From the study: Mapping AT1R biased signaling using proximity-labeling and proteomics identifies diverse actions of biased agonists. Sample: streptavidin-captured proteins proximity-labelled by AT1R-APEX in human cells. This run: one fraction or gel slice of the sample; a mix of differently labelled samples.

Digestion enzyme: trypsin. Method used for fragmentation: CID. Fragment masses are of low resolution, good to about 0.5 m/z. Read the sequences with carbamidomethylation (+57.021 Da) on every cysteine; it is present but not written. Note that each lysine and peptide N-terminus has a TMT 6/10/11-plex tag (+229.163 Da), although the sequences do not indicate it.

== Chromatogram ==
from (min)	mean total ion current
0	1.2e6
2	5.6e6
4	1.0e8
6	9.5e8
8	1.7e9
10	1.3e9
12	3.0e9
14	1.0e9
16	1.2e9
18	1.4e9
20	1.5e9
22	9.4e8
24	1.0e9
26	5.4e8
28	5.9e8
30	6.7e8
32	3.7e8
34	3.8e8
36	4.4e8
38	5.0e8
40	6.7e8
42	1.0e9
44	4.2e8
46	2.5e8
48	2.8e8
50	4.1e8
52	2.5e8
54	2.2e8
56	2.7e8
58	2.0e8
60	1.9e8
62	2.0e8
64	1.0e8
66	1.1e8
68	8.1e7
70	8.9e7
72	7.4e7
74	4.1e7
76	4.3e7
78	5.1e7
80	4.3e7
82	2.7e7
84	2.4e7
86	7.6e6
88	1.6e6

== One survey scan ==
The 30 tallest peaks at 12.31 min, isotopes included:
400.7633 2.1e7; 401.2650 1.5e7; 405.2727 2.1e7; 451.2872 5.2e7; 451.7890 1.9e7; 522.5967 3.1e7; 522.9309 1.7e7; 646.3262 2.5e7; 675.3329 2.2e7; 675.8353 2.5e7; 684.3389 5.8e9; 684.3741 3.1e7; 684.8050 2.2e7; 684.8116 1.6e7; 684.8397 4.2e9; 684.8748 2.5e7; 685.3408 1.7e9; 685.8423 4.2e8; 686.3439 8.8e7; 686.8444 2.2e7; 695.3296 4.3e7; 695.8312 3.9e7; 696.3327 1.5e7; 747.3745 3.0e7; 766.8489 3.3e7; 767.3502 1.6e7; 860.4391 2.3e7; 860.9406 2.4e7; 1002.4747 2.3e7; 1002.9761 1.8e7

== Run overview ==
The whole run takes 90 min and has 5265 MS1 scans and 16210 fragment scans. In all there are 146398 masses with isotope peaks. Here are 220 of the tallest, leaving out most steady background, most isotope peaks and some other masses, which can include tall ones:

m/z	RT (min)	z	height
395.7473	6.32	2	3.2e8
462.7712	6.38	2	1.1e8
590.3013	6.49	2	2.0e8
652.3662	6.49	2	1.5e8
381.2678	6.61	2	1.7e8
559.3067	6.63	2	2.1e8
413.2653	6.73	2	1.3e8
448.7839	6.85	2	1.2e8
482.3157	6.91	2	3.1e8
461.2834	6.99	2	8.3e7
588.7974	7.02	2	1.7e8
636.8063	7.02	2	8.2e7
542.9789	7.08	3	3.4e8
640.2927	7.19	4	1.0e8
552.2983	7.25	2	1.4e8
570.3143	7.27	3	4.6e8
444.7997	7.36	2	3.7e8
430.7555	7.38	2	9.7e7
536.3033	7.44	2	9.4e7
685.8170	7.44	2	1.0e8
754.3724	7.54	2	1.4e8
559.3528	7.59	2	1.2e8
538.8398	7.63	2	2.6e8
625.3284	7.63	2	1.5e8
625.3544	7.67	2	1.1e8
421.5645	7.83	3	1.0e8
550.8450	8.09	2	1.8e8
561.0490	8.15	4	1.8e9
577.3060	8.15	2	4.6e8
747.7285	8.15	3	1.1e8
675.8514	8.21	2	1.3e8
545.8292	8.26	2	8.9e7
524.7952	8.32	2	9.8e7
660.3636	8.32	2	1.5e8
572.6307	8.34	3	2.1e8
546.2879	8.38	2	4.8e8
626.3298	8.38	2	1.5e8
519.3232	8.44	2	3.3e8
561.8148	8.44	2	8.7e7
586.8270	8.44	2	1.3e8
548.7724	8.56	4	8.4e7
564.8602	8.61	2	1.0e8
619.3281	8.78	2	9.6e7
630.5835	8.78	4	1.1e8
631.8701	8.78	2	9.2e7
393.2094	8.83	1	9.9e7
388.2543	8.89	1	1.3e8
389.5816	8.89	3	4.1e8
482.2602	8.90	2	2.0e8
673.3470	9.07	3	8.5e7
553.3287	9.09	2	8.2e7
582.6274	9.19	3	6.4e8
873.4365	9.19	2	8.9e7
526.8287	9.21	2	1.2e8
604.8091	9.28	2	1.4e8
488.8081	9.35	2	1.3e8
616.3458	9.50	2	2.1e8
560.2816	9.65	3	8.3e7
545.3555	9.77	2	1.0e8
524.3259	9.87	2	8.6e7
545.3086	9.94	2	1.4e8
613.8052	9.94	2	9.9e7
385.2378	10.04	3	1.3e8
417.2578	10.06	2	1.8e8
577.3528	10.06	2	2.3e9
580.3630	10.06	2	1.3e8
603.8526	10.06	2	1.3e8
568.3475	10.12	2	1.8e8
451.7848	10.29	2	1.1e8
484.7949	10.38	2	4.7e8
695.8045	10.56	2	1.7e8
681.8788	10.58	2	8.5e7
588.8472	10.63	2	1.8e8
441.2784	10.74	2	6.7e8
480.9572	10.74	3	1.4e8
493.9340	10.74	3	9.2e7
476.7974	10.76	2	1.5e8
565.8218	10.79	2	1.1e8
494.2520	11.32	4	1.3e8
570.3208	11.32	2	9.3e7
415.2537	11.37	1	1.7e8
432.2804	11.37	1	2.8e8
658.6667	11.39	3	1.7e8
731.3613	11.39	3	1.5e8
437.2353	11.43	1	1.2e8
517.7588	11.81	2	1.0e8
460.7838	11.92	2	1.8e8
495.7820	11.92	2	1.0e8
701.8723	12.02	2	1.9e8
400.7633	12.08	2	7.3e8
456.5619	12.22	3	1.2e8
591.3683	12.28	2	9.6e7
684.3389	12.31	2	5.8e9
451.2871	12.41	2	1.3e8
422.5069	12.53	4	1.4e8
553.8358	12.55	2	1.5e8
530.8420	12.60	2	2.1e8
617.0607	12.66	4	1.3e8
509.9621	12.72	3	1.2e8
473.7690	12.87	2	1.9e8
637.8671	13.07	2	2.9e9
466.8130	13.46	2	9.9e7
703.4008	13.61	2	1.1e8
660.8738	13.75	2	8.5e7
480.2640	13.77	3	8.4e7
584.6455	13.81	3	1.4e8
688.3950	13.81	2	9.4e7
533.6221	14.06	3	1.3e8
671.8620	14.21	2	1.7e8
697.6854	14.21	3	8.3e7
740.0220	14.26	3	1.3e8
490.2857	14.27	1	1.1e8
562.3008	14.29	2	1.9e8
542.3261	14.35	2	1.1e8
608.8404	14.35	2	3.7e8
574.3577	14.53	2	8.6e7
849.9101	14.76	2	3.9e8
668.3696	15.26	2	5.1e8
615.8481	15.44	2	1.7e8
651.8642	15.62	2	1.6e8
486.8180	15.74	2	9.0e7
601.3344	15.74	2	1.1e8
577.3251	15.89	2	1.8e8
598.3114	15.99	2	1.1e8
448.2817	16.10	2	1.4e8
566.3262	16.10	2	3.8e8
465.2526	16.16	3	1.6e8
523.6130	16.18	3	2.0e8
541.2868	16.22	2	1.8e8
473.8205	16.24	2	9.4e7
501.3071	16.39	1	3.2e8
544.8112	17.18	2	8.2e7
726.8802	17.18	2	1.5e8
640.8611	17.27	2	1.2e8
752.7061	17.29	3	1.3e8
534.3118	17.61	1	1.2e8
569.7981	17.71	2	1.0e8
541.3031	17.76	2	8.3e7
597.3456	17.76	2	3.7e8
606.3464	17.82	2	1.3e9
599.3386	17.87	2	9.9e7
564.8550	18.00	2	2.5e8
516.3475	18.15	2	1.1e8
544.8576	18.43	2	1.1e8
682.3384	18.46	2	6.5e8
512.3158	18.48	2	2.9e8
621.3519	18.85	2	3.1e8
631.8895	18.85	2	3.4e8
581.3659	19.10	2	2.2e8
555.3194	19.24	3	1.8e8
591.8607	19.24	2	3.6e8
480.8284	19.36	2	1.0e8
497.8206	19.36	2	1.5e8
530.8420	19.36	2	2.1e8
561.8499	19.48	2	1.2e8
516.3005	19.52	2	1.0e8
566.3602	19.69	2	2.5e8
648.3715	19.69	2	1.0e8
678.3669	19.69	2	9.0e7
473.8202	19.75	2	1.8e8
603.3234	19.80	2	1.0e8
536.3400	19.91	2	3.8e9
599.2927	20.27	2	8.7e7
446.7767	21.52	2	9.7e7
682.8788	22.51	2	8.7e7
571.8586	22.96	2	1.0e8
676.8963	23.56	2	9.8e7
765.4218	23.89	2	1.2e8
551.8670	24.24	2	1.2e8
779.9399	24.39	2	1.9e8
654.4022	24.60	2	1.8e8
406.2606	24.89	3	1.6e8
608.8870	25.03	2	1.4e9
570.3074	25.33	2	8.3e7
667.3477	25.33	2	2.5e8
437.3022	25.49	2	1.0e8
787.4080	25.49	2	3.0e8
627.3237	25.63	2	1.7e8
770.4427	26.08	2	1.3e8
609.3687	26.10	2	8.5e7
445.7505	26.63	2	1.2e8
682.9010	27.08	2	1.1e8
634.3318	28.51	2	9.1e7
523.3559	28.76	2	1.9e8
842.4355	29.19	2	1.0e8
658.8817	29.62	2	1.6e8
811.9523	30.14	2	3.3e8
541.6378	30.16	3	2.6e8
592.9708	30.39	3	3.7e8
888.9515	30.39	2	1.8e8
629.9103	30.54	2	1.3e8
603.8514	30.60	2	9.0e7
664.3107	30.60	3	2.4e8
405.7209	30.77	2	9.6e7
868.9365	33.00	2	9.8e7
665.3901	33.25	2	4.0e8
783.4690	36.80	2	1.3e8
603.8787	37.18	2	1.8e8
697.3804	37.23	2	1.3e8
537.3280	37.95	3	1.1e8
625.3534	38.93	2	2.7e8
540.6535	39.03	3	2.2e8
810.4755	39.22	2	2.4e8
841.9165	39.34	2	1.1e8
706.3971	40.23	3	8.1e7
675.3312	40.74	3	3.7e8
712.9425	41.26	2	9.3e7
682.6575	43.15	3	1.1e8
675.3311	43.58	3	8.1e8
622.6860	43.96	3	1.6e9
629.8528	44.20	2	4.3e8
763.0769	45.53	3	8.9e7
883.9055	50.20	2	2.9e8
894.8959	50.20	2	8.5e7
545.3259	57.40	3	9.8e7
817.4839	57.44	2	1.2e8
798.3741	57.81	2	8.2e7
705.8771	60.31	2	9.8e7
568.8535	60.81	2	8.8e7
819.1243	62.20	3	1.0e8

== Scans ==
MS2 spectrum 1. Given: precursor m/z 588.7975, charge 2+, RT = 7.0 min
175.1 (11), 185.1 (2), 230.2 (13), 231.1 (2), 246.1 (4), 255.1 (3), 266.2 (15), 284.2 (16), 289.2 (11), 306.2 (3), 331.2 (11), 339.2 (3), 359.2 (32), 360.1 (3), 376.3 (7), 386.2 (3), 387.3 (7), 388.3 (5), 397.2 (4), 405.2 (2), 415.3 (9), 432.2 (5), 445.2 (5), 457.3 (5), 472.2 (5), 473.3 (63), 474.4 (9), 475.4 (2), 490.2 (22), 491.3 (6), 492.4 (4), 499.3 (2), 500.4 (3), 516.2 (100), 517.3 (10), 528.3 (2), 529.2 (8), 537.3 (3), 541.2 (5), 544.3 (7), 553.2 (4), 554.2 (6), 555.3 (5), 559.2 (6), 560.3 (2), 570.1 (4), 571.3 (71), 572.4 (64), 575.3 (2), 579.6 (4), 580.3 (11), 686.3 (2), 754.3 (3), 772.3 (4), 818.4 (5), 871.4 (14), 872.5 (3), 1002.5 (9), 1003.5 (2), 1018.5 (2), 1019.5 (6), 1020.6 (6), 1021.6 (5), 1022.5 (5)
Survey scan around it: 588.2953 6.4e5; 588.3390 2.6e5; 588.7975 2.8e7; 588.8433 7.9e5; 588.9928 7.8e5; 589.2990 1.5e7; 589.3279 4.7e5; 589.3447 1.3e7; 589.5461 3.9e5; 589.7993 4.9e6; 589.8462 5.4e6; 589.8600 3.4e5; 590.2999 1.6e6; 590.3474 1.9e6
Potential peptides: {"ENDPSVMR": "very high"}
Labelled peaks: 175.1 [y1], 289.2 [y2-17], 306.2 [y2], 331.2 [a1], 359.2 [b1], 360.1 [b1 M+1], 387.3 [y3-18], 405.2 [y3], 445.2 [a2], 473.3 [b2], 474.4 [b2 M+1], 571.3 [b3-17], 686.3 [y6-18], 818.4 [y7], 871.4 [b6], 872.5 [b6 M+1], 1002.5 [b7], 1003.5 [b7 M+1]

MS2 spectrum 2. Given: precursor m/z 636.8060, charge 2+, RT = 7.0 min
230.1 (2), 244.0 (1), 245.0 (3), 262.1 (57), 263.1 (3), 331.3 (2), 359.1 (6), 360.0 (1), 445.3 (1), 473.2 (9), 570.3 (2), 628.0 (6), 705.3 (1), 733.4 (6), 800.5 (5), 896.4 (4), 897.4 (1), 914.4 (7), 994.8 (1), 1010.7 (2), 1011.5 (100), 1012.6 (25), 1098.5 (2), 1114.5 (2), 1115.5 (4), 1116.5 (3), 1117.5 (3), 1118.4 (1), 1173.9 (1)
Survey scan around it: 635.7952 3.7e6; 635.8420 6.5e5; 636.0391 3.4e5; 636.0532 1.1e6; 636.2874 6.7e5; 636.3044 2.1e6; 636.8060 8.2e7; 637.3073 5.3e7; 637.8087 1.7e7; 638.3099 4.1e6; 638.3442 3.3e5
Potential peptides: {"ENPYYDSR": "very high"}
Labelled peaks: 245.0 [y2-17], 262.1 [y2], 445.3 [a2], 473.2 [b2], 570.3 [b3], 628.0 [prec-18^2+], 733.4 [b4], 800.5 [y6], 914.4 [y7], 1011.5 [b6], 1012.6 [b6 M+1], 1098.5 [b7]

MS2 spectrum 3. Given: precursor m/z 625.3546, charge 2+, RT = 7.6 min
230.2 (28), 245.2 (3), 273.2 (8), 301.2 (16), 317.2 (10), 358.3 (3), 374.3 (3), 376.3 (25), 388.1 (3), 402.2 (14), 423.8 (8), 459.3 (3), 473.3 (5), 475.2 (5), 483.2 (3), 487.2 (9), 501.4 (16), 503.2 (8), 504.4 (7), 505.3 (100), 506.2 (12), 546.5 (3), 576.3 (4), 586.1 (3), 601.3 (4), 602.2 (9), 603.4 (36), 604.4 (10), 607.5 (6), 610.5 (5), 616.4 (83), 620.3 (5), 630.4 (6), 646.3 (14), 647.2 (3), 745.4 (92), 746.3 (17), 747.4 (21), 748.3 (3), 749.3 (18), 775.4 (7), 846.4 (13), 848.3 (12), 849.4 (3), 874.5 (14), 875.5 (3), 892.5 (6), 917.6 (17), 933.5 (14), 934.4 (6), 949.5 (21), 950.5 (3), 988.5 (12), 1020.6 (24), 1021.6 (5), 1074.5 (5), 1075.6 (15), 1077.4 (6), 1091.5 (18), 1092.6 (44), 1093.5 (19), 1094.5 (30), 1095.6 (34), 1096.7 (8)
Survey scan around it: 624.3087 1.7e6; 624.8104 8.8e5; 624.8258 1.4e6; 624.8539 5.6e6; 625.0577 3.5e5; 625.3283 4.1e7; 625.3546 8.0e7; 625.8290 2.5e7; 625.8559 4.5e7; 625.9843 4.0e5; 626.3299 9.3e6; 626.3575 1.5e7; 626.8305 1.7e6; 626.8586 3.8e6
Potential peptides: {"ATVEDEK": "very high"}
Labelled peaks: 273.2 [a1], 301.2 [b1], 374.3 [a2], 376.3 [y1], 402.2 [b2], 473.3 [a3], 475.2 [y6^2+], 483.2 [b3-18], 487.2 [y2-18], 501.4 [b3], 505.3 [y2], 506.2 [y2 M+1], 616.4 [prec-18^2+], 620.3 [y3], 630.4 [b4], 745.4 [b5], 746.3 [b5 M+1], 749.3 [y4], 848.3 [y5], 849.4 [y5 M+1], 874.5 [b6], 875.5 [b6 M+1], 949.5 [y6], 950.5 [y6 M+1]

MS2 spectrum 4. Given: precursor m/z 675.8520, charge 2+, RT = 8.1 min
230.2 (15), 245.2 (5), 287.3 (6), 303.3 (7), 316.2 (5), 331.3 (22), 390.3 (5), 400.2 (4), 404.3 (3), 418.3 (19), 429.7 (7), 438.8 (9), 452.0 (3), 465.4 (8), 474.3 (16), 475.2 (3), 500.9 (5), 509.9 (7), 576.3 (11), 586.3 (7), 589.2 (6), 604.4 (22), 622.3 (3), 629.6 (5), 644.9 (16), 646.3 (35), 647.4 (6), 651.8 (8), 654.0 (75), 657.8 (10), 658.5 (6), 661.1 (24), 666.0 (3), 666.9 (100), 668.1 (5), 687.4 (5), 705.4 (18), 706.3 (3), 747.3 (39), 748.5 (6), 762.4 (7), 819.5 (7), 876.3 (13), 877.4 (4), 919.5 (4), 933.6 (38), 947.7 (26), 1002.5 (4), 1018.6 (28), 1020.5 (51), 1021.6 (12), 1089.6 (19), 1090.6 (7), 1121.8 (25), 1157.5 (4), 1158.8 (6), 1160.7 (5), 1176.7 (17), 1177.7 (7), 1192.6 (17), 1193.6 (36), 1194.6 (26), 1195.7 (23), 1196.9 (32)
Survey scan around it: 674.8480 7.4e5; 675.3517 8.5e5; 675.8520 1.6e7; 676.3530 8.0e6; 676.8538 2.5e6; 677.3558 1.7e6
Potential peptides: {"TSWTGGGAAASR": "very high"}
Labelled peaks: 245.2 [y2-17], 303.3 [a1], 316.2 [y3-17], 331.3 [b1], 390.3 [a2], 400.2 [b2-18], 404.3 [y4], 418.3 [b2], 576.3 [a3], 586.3 [b3-18], 589.2 [y7], 604.4 [b3], 646.3 [y8], 647.4 [y8 M+1], 666.9 [prec-18^2+], 687.4 [b4-18], 705.4 [b4], 706.3 [b4 M+1], 747.3 [y9], 748.5 [y9 M+1], 762.4 [b5], 819.5 [b6], 876.3 [b7], 877.4 [b7 M+1], 919.5 [a8], 933.6 [y10], 947.7 [b8], 1002.5 [y11-18], 1018.6 [b9], 1020.5 [y11], 1021.6 [y11 M+1], 1089.6 [b10], 1090.6 [b10 M+1], 1176.7 [b11], 1177.7 [b11 M+1]

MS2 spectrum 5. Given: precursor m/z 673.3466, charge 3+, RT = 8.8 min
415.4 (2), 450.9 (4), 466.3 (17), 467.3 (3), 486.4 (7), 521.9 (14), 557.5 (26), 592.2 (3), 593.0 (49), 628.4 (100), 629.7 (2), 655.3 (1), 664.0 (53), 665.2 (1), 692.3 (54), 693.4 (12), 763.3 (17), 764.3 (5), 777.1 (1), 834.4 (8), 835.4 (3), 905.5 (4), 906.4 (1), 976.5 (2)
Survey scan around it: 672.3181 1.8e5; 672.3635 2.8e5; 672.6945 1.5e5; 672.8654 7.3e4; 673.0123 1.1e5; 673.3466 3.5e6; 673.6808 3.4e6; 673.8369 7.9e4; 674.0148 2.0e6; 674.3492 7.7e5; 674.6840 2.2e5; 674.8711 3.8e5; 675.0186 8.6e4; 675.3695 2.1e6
Potential peptides: {"GDNQAGGAAAAAAAPEPPPR": "high"}
Labelled peaks: 450.9 [b8^2+], 466.3 [y4], 467.3 [y4 M+1], 486.4 [b9^2+], 521.9 [b10^2+], 557.5 [b11^2+], 593.0 [b12^2+], 628.4 [b13^2+], 664.0 [b14^2+], 692.3 [y6], 693.4 [y6 M+1], 763.3 [y7], 764.3 [y7 M+1], 834.4 [y8], 835.4 [y8 M+1], 905.5 [y9], 906.4 [y9 M+1], 976.5 [y10]

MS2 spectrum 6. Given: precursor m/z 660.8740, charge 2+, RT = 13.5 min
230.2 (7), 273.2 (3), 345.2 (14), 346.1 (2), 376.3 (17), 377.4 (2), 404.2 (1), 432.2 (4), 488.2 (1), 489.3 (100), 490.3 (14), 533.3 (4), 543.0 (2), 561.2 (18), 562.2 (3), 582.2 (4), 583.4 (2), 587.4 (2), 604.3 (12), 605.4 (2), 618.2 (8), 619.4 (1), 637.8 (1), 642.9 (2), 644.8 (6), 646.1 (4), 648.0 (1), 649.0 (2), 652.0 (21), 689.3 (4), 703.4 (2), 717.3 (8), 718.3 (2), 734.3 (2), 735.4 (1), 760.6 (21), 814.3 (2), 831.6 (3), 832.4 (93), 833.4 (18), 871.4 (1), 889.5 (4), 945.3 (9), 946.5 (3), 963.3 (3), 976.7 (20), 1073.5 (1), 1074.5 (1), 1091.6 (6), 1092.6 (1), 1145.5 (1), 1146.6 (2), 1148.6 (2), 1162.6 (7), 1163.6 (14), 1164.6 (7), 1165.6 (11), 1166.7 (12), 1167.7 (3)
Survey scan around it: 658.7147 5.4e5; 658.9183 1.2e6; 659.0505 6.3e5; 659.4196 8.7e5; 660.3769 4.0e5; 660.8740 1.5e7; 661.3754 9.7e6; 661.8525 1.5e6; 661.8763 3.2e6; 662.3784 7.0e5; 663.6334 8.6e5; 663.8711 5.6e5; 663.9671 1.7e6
Potential peptides: {"DSEGVDIK": "very high"}
Labelled peaks: 345.2 [b1], 376.3 [y1], 377.4 [y1 M+1], 404.2 [a2], 432.2 [b2], 489.3 [y2], 490.3 [y2 M+1], 533.3 [a3], 561.2 [b3], 562.2 [b3 M+1], 604.3 [y3], 605.4 [y3 M+1], 618.2 [b4], 619.4 [b4 M+1], 652.0 [prec-18^2+], 689.3 [a5], 703.4 [y4], 717.3 [b5], 718.3 [b5 M+1], 760.6 [y5], 814.3 [b6-18], 832.4 [b6], 833.4 [b6 M+1], 889.5 [y6], 945.3 [b7], 946.5 [b7 M+1], 976.7 [y7]

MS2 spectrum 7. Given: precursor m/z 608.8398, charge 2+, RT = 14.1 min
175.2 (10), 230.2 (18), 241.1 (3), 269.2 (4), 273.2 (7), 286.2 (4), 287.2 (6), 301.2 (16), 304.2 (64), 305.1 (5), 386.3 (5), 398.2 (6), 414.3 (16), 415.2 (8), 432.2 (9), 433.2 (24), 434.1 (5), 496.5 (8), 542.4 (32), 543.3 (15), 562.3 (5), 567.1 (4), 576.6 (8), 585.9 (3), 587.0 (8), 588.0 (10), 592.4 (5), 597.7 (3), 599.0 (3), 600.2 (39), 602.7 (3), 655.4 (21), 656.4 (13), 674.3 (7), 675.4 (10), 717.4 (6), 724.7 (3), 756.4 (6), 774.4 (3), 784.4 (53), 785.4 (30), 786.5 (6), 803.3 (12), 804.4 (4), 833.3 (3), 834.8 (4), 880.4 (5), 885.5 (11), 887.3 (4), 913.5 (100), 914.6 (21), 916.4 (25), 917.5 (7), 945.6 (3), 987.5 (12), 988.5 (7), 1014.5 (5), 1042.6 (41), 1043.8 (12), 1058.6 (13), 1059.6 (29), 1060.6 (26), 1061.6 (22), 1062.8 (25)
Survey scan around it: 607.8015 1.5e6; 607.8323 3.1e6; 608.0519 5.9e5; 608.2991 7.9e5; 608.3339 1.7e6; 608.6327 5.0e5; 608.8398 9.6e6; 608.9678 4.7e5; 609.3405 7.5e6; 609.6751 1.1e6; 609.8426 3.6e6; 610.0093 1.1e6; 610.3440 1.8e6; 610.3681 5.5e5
Potential peptides: {"ALQLEEER": "very high"}
Labelled peaks: 175.2 [y1], 273.2 [a1], 286.2 [y2-18], 287.2 [y2-17], 301.2 [b1], 304.2 [y2], 386.3 [a2], 414.3 [b2], 433.2 [y3], 434.1 [y3 M+1], 542.4 [b3], 543.3 [b3 M+1], 562.3 [y4], 600.2 [prec-18^2+], 655.4 [b4], 675.4 [y5], 784.4 [b5], 785.4 [b5 M+1], 803.3 [y6], 804.4 [y6 M+1], 885.5 [a6], 913.5 [b6], 914.6 [b6 M+1], 916.4 [y7], 917.5 [y7 M+1], 1042.6 [b7], 1043.8 [b7 M+1]

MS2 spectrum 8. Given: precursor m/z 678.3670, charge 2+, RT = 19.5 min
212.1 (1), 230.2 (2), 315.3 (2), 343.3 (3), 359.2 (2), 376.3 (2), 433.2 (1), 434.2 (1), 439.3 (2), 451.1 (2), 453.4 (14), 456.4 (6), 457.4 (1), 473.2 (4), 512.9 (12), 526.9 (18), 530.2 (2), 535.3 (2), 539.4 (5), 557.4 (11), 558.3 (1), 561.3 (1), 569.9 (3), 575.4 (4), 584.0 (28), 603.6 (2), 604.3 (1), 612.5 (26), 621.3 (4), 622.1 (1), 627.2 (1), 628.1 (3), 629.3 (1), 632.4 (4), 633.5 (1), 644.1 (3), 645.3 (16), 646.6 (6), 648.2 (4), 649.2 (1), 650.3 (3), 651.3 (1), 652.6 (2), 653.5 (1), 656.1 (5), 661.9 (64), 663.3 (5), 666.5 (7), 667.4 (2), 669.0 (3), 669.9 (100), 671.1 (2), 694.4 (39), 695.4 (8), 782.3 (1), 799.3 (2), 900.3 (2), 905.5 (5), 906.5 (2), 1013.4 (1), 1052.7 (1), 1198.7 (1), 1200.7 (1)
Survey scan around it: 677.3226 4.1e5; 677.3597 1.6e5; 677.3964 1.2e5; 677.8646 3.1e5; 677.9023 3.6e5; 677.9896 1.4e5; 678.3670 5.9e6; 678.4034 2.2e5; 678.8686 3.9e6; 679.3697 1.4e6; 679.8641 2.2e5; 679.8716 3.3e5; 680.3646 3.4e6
Potential peptides: {"IITHPNFNGN": "very high"}
Labelled peaks: 343.3 [b1], 453.4 [b6^2+], 456.4 [b2], 457.4 [b2 M+1], 526.9 [b7^2+], 539.4 [b3-18], 557.4 [b3], 558.3 [b3 M+1], 584.0 [b8^2+], 612.5 [b9^2+], 644.1 [y6-18], 645.3 [y6-17], 661.9 [y6], 666.5 [a4], 694.4 [b4], 695.4 [b4 M+1], 799.3 [y7], 905.5 [b6], 906.5 [b6 M+1]

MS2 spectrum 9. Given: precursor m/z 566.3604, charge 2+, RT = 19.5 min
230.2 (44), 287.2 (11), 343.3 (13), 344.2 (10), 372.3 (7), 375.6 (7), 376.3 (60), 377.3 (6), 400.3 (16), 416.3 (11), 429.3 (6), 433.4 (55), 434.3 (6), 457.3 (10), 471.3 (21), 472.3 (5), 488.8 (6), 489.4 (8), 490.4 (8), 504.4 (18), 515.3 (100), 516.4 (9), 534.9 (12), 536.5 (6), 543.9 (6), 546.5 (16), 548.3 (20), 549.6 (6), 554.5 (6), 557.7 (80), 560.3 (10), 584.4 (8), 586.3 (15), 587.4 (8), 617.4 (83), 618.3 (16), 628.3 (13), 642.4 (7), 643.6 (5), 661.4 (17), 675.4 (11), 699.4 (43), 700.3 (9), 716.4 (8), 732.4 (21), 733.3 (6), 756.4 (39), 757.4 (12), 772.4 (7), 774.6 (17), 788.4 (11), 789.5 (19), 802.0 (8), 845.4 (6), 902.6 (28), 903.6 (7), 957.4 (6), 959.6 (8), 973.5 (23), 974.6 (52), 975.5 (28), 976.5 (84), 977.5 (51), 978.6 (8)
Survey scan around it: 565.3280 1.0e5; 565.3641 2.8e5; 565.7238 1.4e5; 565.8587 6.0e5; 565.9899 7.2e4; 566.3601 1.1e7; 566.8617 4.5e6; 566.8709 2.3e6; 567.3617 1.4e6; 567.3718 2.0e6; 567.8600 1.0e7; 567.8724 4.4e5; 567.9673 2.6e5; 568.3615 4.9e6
Potential peptides: {"GLALDGK": "high"}
Labelled peaks: 287.2 [b1], 372.3 [a2], 376.3 [y1], 377.3 [y1 M+1], 400.3 [b2], 416.3 [y2-17], 433.4 [y2], 434.3 [y2 M+1], 471.3 [b3], 472.3 [b3 M+1], 548.3 [y3], 557.7 [prec-18^2+], 584.4 [b4], 661.4 [y4], 699.4 [b5], 700.3 [b5 M+1], 732.4 [y5], 733.3 [y5 M+1], 756.4 [b6], 757.4 [b6 M+1], 845.4 [y6]

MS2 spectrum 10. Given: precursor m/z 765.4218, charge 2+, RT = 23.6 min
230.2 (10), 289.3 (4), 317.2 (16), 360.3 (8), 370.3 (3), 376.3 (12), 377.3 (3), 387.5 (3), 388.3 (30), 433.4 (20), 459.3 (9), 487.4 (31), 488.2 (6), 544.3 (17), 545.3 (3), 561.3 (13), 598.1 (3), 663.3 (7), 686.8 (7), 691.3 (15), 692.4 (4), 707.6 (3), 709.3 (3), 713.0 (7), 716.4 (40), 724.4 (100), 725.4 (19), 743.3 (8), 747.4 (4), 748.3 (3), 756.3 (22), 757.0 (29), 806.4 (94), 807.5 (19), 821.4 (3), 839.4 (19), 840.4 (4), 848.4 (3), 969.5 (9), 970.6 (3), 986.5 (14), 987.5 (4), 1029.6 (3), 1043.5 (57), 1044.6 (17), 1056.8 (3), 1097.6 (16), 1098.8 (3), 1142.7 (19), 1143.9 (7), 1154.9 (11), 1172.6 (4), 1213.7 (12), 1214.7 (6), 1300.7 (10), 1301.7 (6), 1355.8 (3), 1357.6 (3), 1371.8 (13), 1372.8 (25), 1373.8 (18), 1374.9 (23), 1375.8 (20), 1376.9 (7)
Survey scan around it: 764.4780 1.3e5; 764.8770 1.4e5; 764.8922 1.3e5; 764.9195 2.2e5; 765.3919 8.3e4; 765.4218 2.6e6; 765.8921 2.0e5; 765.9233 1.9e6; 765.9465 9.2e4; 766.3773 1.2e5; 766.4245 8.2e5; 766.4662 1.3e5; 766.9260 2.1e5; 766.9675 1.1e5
Potential peptides: {"SAVGFDYQGK": "very high"}
Labelled peaks: 289.3 [a1], 317.2 [b1], 360.3 [a2], 370.3 [b2-18], 376.3 [y1], 377.3 [y1 M+1], 388.3 [b2], 433.4 [y2], 459.3 [a3], 487.4 [b3], 488.2 [b3 M+1], 544.3 [b4], 545.3 [b4 M+1], 561.3 [y3], 663.3 [a5], 691.3 [b5], 692.4 [b5 M+1], 724.4 [y4], 725.4 [y4 M+1], 756.3 [prec-18^2+], 806.4 [b6], 807.5 [b6 M+1], 821.4 [y5-18], 839.4 [y5], 840.4 [y5 M+1], 969.5 [b7], 970.6 [b7 M+1], 986.5 [y6], 987.5 [y6 M+1], 1043.5 [y7], 1044.6 [y7 M+1], 1097.6 [b8], 1142.7 [y8], 1143.9 [y8 M+1], 1213.7 [y9], 1214.7 [y9 M+1]

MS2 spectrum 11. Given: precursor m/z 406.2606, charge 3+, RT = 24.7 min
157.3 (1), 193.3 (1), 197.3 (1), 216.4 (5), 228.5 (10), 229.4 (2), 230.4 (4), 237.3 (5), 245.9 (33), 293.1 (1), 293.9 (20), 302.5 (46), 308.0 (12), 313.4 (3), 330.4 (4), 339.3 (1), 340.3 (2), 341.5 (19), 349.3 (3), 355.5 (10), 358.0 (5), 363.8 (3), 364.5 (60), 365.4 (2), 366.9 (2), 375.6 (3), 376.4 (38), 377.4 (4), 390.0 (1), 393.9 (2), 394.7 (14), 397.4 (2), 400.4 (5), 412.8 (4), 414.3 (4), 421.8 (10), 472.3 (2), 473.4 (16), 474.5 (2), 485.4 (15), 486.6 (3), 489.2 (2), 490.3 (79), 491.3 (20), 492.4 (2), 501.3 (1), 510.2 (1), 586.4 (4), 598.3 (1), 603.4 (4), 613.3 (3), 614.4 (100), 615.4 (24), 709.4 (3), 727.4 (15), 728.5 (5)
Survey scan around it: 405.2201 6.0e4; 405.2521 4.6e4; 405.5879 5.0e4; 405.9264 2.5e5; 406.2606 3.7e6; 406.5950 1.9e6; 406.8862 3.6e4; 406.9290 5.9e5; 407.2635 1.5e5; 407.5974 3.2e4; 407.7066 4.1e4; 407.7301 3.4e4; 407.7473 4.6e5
Potential peptides: {"LAAELNK": "high"}
Labelled peaks: 245.9 [y2^2+], 302.5 [y3^2+], 308.0 [b4^2+], 355.5 [b5-18^2+], 364.5 [b5^2+], 376.4 [y1], 377.4 [y1 M+1], 414.3 [b2], 472.3 [y2-18], 473.4 [y2-17], 474.5 [y2-17 M+1], 485.4 [b3], 486.6 [b3 M+1], 490.3 [y2], 491.3 [y2 M+1], 603.4 [y3], 614.4 [b4], 615.4 [b4 M+1], 727.4 [b5], 728.5 [b5 M+1]

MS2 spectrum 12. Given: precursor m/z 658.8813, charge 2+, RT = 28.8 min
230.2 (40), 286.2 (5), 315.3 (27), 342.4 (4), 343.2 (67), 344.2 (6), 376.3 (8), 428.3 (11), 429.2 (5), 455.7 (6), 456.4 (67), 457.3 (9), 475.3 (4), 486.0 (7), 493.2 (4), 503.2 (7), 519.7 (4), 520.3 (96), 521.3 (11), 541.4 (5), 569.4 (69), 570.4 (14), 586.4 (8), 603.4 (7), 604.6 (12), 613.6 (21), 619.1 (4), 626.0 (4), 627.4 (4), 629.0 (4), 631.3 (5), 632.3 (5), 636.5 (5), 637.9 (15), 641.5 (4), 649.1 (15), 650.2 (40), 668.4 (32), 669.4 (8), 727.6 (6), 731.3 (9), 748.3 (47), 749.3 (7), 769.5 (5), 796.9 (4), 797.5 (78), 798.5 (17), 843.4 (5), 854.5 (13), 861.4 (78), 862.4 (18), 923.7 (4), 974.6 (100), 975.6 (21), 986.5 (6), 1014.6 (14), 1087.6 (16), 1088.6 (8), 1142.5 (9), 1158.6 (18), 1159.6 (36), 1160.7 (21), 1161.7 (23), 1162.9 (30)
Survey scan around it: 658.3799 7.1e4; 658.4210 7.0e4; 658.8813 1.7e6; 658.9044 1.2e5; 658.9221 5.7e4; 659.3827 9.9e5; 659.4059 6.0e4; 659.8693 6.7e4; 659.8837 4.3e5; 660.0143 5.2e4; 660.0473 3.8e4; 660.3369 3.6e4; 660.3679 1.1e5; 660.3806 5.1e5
Potential peptides: {"LIIVEGCQR": "very high"}
Labelled peaks: 286.2 [y2-17], 315.3 [a1], 343.2 [b1], 428.3 [a2], 456.4 [b2], 457.3 [b2 M+1], 503.2 [y4-17], 520.3 [y4], 521.3 [y4 M+1], 541.4 [a3], 569.4 [b3], 570.4 [b3 M+1], 631.3 [y5-18], 649.1 [y5], 650.2 [prec-18^2+], 668.4 [b4], 669.4 [b4 M+1], 731.3 [y6-17], 748.3 [y6], 749.3 [y6 M+1], 797.5 [b5], 798.5 [b5 M+1], 843.4 [y7-18], 854.5 [b6], 861.4 [y7], 862.4 [y7 M+1], 974.6 [y8], 975.6 [y8 M+1], 986.5 [a7], 1014.6 [b7], 1142.5 [b8]

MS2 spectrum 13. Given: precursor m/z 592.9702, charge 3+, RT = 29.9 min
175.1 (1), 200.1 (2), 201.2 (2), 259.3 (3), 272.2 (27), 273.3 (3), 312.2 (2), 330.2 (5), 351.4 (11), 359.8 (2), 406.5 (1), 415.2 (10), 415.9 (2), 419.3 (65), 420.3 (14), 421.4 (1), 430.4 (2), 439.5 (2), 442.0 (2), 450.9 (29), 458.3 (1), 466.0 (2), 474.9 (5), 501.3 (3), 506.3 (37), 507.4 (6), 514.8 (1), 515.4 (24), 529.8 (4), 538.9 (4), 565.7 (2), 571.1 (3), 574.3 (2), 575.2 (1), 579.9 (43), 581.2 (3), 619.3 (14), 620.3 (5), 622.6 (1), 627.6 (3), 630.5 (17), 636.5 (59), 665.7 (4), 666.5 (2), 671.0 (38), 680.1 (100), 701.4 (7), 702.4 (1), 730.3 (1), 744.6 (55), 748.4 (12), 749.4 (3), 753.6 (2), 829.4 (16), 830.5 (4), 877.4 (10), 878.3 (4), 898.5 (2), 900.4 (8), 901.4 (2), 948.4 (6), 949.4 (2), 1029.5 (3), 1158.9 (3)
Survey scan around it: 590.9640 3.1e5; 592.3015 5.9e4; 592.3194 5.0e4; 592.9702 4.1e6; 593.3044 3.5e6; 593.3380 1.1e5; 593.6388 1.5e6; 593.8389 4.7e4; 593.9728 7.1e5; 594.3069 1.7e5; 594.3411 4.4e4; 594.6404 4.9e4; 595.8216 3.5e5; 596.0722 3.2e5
Potential peptides: {"AEAEAQAEELSFPR": "very high"}
Labelled peaks: 272.2 [y2], 351.4 [b5^2+], 415.2 [b6^2+], 419.3 [y3], 420.3 [y3 M+1], 439.5 [y7^2+], 450.9 [b7^2+], 474.9 [y8^2+], 501.3 [b3], 506.3 [y4], 507.4 [y4 M+1], 515.4 [b8^2+], 529.8 [y9-18^2+], 538.9 [y9^2+], 579.9 [b9^2+], 619.3 [y5], 620.3 [y5 M+1], 636.5 [b10^2+], 671.0 [b11-18^2+], 680.1 [b11^2+], 701.4 [b5], 702.4 [b5 M+1], 744.6 [b12-18^2+], 748.4 [y6], 749.4 [y6 M+1], 829.4 [b6], 830.5 [b6 M+1], 877.4 [y7], 878.3 [y7 M+1], 900.4 [b7], 901.4 [b7 M+1], 948.4 [y8], 949.4 [y8 M+1], 1029.5 [b8]

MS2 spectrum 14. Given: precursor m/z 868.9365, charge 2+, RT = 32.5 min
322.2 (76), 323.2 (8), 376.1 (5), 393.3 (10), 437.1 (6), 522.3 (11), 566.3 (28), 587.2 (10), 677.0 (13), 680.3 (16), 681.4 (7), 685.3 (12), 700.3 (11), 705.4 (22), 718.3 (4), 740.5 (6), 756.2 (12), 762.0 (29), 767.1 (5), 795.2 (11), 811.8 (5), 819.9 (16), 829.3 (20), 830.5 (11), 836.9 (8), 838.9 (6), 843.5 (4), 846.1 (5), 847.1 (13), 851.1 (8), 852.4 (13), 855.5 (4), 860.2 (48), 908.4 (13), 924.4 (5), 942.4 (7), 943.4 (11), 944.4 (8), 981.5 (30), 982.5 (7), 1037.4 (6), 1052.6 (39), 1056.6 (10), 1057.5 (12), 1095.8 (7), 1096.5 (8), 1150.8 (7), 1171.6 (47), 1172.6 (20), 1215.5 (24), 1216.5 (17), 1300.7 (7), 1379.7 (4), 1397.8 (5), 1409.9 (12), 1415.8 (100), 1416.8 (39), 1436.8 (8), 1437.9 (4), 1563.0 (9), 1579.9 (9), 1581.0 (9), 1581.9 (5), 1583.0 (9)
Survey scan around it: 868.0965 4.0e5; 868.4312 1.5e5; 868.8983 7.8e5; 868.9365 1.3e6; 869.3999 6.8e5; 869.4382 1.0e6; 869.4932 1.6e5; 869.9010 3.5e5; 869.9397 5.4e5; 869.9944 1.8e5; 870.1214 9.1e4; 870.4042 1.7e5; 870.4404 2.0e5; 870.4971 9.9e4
Potential peptides: {"AGTQIENIDEDFR": "very high"}
Labelled peaks: 322.2 [y2], 437.1 [y3], 566.3 [y4], 587.2 [b4], 700.3 [b5], 860.2 [prec-18^2+], 908.4 [y7], 943.4 [b7], 944.4 [b7 M+1], 1037.4 [y8], 1056.6 [b8], 1171.6 [b9], 1172.6 [b9 M+1], 1300.7 [b10], 1379.7 [y11], 1397.8 [b11-18], 1415.8 [b11], 1416.8 [b11 M+1], 1436.8 [y12], 1437.9 [y12 M+1]

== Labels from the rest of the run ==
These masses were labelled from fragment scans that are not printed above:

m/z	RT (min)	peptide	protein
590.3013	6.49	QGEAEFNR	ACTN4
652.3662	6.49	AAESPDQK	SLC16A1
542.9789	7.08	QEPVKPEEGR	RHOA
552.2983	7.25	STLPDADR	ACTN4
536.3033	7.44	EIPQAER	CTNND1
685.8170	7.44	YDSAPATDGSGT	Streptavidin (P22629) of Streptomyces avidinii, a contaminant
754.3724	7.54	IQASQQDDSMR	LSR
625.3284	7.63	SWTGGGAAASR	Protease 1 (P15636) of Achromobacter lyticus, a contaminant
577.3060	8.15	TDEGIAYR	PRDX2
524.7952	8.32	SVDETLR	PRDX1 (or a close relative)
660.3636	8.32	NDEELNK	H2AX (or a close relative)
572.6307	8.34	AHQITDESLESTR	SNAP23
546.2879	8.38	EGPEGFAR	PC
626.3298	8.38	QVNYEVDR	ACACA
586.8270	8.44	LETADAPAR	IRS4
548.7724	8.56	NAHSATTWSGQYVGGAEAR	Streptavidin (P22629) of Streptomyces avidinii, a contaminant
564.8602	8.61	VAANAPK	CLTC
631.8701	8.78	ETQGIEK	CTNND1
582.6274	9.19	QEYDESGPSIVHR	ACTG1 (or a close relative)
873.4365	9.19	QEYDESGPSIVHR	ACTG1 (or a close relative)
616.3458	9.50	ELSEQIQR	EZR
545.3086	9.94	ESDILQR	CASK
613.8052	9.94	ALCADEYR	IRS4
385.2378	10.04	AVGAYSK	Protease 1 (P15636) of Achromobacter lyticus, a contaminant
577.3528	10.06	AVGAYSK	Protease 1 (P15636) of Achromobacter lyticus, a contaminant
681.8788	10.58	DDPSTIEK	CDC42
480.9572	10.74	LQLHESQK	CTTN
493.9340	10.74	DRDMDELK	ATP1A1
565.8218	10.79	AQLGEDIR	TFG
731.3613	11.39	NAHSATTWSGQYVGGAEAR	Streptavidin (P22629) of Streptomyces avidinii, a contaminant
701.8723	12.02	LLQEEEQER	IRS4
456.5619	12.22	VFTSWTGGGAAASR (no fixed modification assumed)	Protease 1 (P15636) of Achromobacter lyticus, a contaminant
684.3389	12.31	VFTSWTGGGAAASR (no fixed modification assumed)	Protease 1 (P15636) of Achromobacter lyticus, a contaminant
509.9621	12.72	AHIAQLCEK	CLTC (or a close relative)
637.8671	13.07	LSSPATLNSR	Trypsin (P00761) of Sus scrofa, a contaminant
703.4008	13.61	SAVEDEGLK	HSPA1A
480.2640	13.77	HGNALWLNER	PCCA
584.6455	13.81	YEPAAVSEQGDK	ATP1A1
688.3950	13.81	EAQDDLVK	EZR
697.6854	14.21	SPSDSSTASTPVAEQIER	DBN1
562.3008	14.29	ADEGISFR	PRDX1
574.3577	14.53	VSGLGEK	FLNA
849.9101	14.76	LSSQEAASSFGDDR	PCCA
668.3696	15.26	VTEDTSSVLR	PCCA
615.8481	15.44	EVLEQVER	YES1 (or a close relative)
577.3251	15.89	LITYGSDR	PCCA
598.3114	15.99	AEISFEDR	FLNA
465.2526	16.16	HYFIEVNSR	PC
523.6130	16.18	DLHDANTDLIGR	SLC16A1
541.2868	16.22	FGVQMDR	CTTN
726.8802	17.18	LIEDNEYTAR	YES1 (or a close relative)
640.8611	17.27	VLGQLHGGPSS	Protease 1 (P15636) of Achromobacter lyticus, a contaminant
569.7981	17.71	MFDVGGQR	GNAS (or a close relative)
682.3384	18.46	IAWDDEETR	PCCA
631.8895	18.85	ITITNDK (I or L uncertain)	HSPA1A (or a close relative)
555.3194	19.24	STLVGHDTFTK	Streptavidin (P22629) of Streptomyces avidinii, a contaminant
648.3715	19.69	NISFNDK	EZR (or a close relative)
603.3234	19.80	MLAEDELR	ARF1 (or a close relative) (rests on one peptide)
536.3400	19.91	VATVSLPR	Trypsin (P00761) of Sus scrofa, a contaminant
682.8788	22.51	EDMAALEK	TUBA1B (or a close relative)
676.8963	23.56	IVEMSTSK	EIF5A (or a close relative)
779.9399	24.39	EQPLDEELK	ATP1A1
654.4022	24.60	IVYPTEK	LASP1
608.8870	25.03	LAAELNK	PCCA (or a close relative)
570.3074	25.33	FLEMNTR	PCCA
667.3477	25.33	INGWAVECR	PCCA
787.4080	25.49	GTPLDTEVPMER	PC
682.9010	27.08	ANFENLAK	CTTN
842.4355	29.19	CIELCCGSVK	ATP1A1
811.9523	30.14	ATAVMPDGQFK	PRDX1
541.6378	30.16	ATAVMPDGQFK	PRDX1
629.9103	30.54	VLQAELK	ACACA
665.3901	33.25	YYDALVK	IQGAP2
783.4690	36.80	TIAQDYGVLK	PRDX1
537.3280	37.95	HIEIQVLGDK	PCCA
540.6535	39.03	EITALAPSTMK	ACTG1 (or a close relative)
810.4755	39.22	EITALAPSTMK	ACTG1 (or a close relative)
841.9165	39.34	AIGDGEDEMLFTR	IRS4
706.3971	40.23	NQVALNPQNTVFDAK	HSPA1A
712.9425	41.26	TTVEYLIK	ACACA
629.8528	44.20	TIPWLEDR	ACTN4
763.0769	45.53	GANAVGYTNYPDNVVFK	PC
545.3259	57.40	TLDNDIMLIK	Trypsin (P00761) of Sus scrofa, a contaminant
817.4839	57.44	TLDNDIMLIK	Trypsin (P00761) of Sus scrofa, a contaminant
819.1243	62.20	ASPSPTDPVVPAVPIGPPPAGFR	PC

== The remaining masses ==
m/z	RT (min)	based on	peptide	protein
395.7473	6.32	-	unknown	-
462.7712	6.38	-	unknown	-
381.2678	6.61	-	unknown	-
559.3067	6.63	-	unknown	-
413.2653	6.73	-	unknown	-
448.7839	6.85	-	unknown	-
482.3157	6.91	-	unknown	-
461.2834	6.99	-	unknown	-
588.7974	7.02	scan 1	ENDPSVMR	ACACA
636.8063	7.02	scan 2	ENPYYDSR	CLTC
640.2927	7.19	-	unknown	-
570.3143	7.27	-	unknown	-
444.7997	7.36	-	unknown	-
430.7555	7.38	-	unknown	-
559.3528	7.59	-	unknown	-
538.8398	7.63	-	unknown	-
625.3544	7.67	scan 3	ATVEDEK	HSPA8
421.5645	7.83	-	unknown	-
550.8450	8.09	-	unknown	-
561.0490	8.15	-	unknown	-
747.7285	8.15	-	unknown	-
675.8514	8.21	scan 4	TSWTGGGAAASR	Protease 1 (P15636) of Achromobacter lyticus, a contaminant
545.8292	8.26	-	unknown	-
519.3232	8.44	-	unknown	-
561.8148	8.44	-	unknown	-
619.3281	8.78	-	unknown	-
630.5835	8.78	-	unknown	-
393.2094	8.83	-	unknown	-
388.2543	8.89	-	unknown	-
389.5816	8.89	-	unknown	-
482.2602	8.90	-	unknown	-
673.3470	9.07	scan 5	GDNQAGGAAAAAAAPEPPPR	IRS4
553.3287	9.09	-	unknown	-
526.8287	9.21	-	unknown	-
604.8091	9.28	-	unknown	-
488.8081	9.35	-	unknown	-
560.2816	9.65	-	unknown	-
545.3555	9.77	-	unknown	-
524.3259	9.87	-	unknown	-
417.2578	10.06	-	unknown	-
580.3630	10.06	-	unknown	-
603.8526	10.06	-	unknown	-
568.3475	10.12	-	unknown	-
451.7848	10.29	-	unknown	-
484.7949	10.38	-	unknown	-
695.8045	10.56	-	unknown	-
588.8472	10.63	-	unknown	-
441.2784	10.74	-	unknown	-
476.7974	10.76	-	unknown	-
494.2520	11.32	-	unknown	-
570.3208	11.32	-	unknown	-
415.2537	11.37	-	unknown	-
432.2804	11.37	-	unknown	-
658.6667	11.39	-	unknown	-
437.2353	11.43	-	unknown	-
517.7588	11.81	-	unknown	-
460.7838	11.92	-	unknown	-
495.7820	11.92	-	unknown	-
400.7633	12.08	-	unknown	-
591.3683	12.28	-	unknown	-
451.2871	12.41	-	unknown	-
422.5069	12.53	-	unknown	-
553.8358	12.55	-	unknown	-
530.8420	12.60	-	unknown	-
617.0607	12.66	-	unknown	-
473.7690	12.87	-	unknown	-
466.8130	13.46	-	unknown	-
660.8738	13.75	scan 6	DSEGVDIK	EPB41L2
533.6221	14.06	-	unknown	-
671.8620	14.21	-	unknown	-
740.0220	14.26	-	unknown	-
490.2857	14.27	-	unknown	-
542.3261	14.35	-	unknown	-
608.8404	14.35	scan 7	ALQLEEER	EZR
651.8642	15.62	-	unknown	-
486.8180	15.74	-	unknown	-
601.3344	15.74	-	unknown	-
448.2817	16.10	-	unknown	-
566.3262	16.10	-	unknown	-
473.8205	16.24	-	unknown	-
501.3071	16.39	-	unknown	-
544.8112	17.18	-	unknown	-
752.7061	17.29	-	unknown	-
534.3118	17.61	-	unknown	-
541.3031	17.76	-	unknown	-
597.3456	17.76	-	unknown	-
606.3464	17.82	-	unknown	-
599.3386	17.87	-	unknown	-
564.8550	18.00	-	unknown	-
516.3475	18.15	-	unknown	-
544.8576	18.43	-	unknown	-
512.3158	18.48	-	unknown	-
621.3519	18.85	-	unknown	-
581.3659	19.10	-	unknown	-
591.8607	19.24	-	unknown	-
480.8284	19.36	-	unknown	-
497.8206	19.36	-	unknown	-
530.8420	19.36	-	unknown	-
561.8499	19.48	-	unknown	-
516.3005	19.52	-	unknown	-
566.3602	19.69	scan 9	GLALDGK	ARRB2 (or a close relative)
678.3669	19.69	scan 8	IITHPNFNGN	Trypsin (P00761) of Sus scrofa, a contaminant
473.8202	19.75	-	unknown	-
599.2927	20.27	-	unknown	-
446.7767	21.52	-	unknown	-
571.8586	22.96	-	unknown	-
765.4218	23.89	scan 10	SAVGFDYQGK	CTTN
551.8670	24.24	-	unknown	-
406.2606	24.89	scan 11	LAAELNK	PCCA (or a close relative)
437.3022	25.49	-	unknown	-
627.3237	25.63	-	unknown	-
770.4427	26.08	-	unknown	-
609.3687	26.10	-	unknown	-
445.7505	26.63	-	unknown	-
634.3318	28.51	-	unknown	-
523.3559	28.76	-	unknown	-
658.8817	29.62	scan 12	LIIVEGCQR	ATP1A1 (or a close relative)
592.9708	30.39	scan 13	AEAEAQAEELSFPR	PC
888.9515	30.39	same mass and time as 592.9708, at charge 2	AEAEAQAEELSFPR	PC
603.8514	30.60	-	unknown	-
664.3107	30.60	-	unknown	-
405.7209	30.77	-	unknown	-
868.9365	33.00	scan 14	AGTQIENIDEDFR	ACTN4
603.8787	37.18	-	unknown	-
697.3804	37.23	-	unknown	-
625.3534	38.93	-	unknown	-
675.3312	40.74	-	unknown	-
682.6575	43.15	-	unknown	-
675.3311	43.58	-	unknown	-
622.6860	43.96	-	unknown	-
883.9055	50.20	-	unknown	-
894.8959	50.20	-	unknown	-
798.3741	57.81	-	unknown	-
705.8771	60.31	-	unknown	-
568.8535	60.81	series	probably a PEG-type polymer or detergent, in a series with steps of C2H4O	-

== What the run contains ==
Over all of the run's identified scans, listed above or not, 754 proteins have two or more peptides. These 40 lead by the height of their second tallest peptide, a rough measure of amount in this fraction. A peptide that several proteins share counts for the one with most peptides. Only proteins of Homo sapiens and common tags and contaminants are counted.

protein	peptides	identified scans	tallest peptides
Trypsin (P00761, Sus scrofa), a common contaminant	10	39	3.8e9 2.9e9 1.2e8
Protease 1 (P15636, Achromobacter lyticus), a common contaminant	23	59	5.8e9 2.3e9 1.5e8
Propionyl-CoA carboxylase alpha chain, mitochondrial (PCCA, P05165)	46	93	1.4e9 6.5e8 5.1e8
Actin, cytoplasmic 2 (ACTG1, P63261)	21	72	7.2e8 6.4e8 5.9e8
Pyruvate carboxylase, mitochondrial (PC, P11498)	45	83	4.8e8 3.7e8 3.0e8
Heat shock 70 kDa protein 1A (HSPA1A, P0DMV8)	21	35	3.6e8 3.4e8 2.9e8
Ezrin (EZR, P15311)	18	25	3.7e8 2.1e8 1.0e8
Alpha-actinin-4 (ACTN4, O43707)	37	51	4.3e8 2.0e8 1.4e8
Peroxiredoxin-1 (PRDX1, Q06830)	7	14	3.3e8 1.9e8 1.3e8
Sodium/potassium-transporting ATPase subunit alpha-1 (ATP1A1, P05023)	29	52	1.9e8 1.6e8 1.4e8
Acetyl-CoA carboxylase 1 (ACACA, Q13085)	63	89	1.7e8 1.5e8 1.3e8
Streptavidin (P22629, Streptomyces avidinii), a common contaminant	15	33	1.8e8 1.5e8 1.0e8
Tyrosine-protein kinase Yes (YES1, P07947)	10	12	1.7e8 1.5e8 1.8e7
Monocarboxylate transporter 1 (SLC16A1, P53985)	5	8	2.0e8 1.5e8 5.6e7
Src substrate cortactin (CTTN, Q14247)	15	23	1.8e8 1.4e8 1.2e8
Insulin receptor substrate 4 (IRS4, O14654)	31	44	1.9e8 1.3e8 1.1e8
Clathrin heavy chain 1 (CLTC, Q00610)	38	57	1.2e8 1.0e8 8.2e7
Catenin delta-1 (CTNND1, O60716)	18	29	9.4e7 9.2e7 4.9e7
Tubulin alpha-1B chain (TUBA1B, P68363) (or a close relative)	17	32	3.0e8 8.7e7 7.7e7
Filamin-A (FLNA, P21333)	46	63	1.1e8 8.6e7 6.5e7
LIM and SH3 domain protein 1 (LASP1, Q14847)	6	8	1.8e8 7.2e7 1.8e7
Desmoglein-2 (DSG2, Q14126)	22	24	7.4e7 6.8e7 5.0e7
Protein TFG (TFG, Q92734)	7	12	1.1e8 6.0e7 8.1e6
Histone H1.2 (H1-2, P16403)	3	6	7.3e7 5.8e7 3.2e7
Keratin, type II cytoskeletal 1 (KRT1, P04264), a common contaminant	18	25	6.0e7 5.7e7 4.8e7
Myosin-9 (MYH9, P35579)	22	25	5.4e7 5.0e7 1.0e7
Plastin-3 (PLS3, P13797)	13	21	5.2e7 5.0e7 4.8e7
Synaptosomal-associated protein 23 (SNAP23, O00161)	9	12	2.1e8 5.0e7 4.9e6
Junction plakoglobin (JUP, P14923)	15	28	5.4e7 4.8e7 3.1e7
14-3-3 protein epsilon (YWHAE, P62258)	6	12	6.0e7 4.7e7 2.6e7
Heat shock cognate 71 kDa protein (HSPA8, P11142)	10	17	1.1e8 4.6e7 3.3e7
Actin-binding protein WASF2 (WASF2, Q9Y6W5)	6	10	5.5e7 4.5e7 1.4e7
Peptidyl-prolyl cis-trans isomerase FKBP4 (FKBP4, Q02790)	11	13	5.1e7 4.4e7 3.8e7
Peripheral plasma membrane protein CASK (CASK, O14936)	16	21	1.4e8 4.2e7 3.1e7
WW domain-binding protein 2 (WBP2, Q969T9)	3	6	4.9e7 4.2e7 3.0e6
Neutral amino acid transporter B(0) (SLC1A5, Q15758)	7	12	1.7e8 4.1e7 3.8e7
Myristoylated alanine-rich C-kinase substrate (MARCKS, P29966)	5	7	6.5e7 4.1e7 1.3e7
Programmed cell death 6-interacting protein (PDCD6IP, Q8WUM4)	12	16	4.6e7 4.0e7 2.8e7
Afadin (AFDN, P55196)	33	44	4.1e7 3.8e7 3.3e7
Methylcrotonoyl-CoA carboxylase subunit alpha, mitochondrial (MCCC1, Q96RQ3)	21	34	7.0e7 3.6e7 3.5e7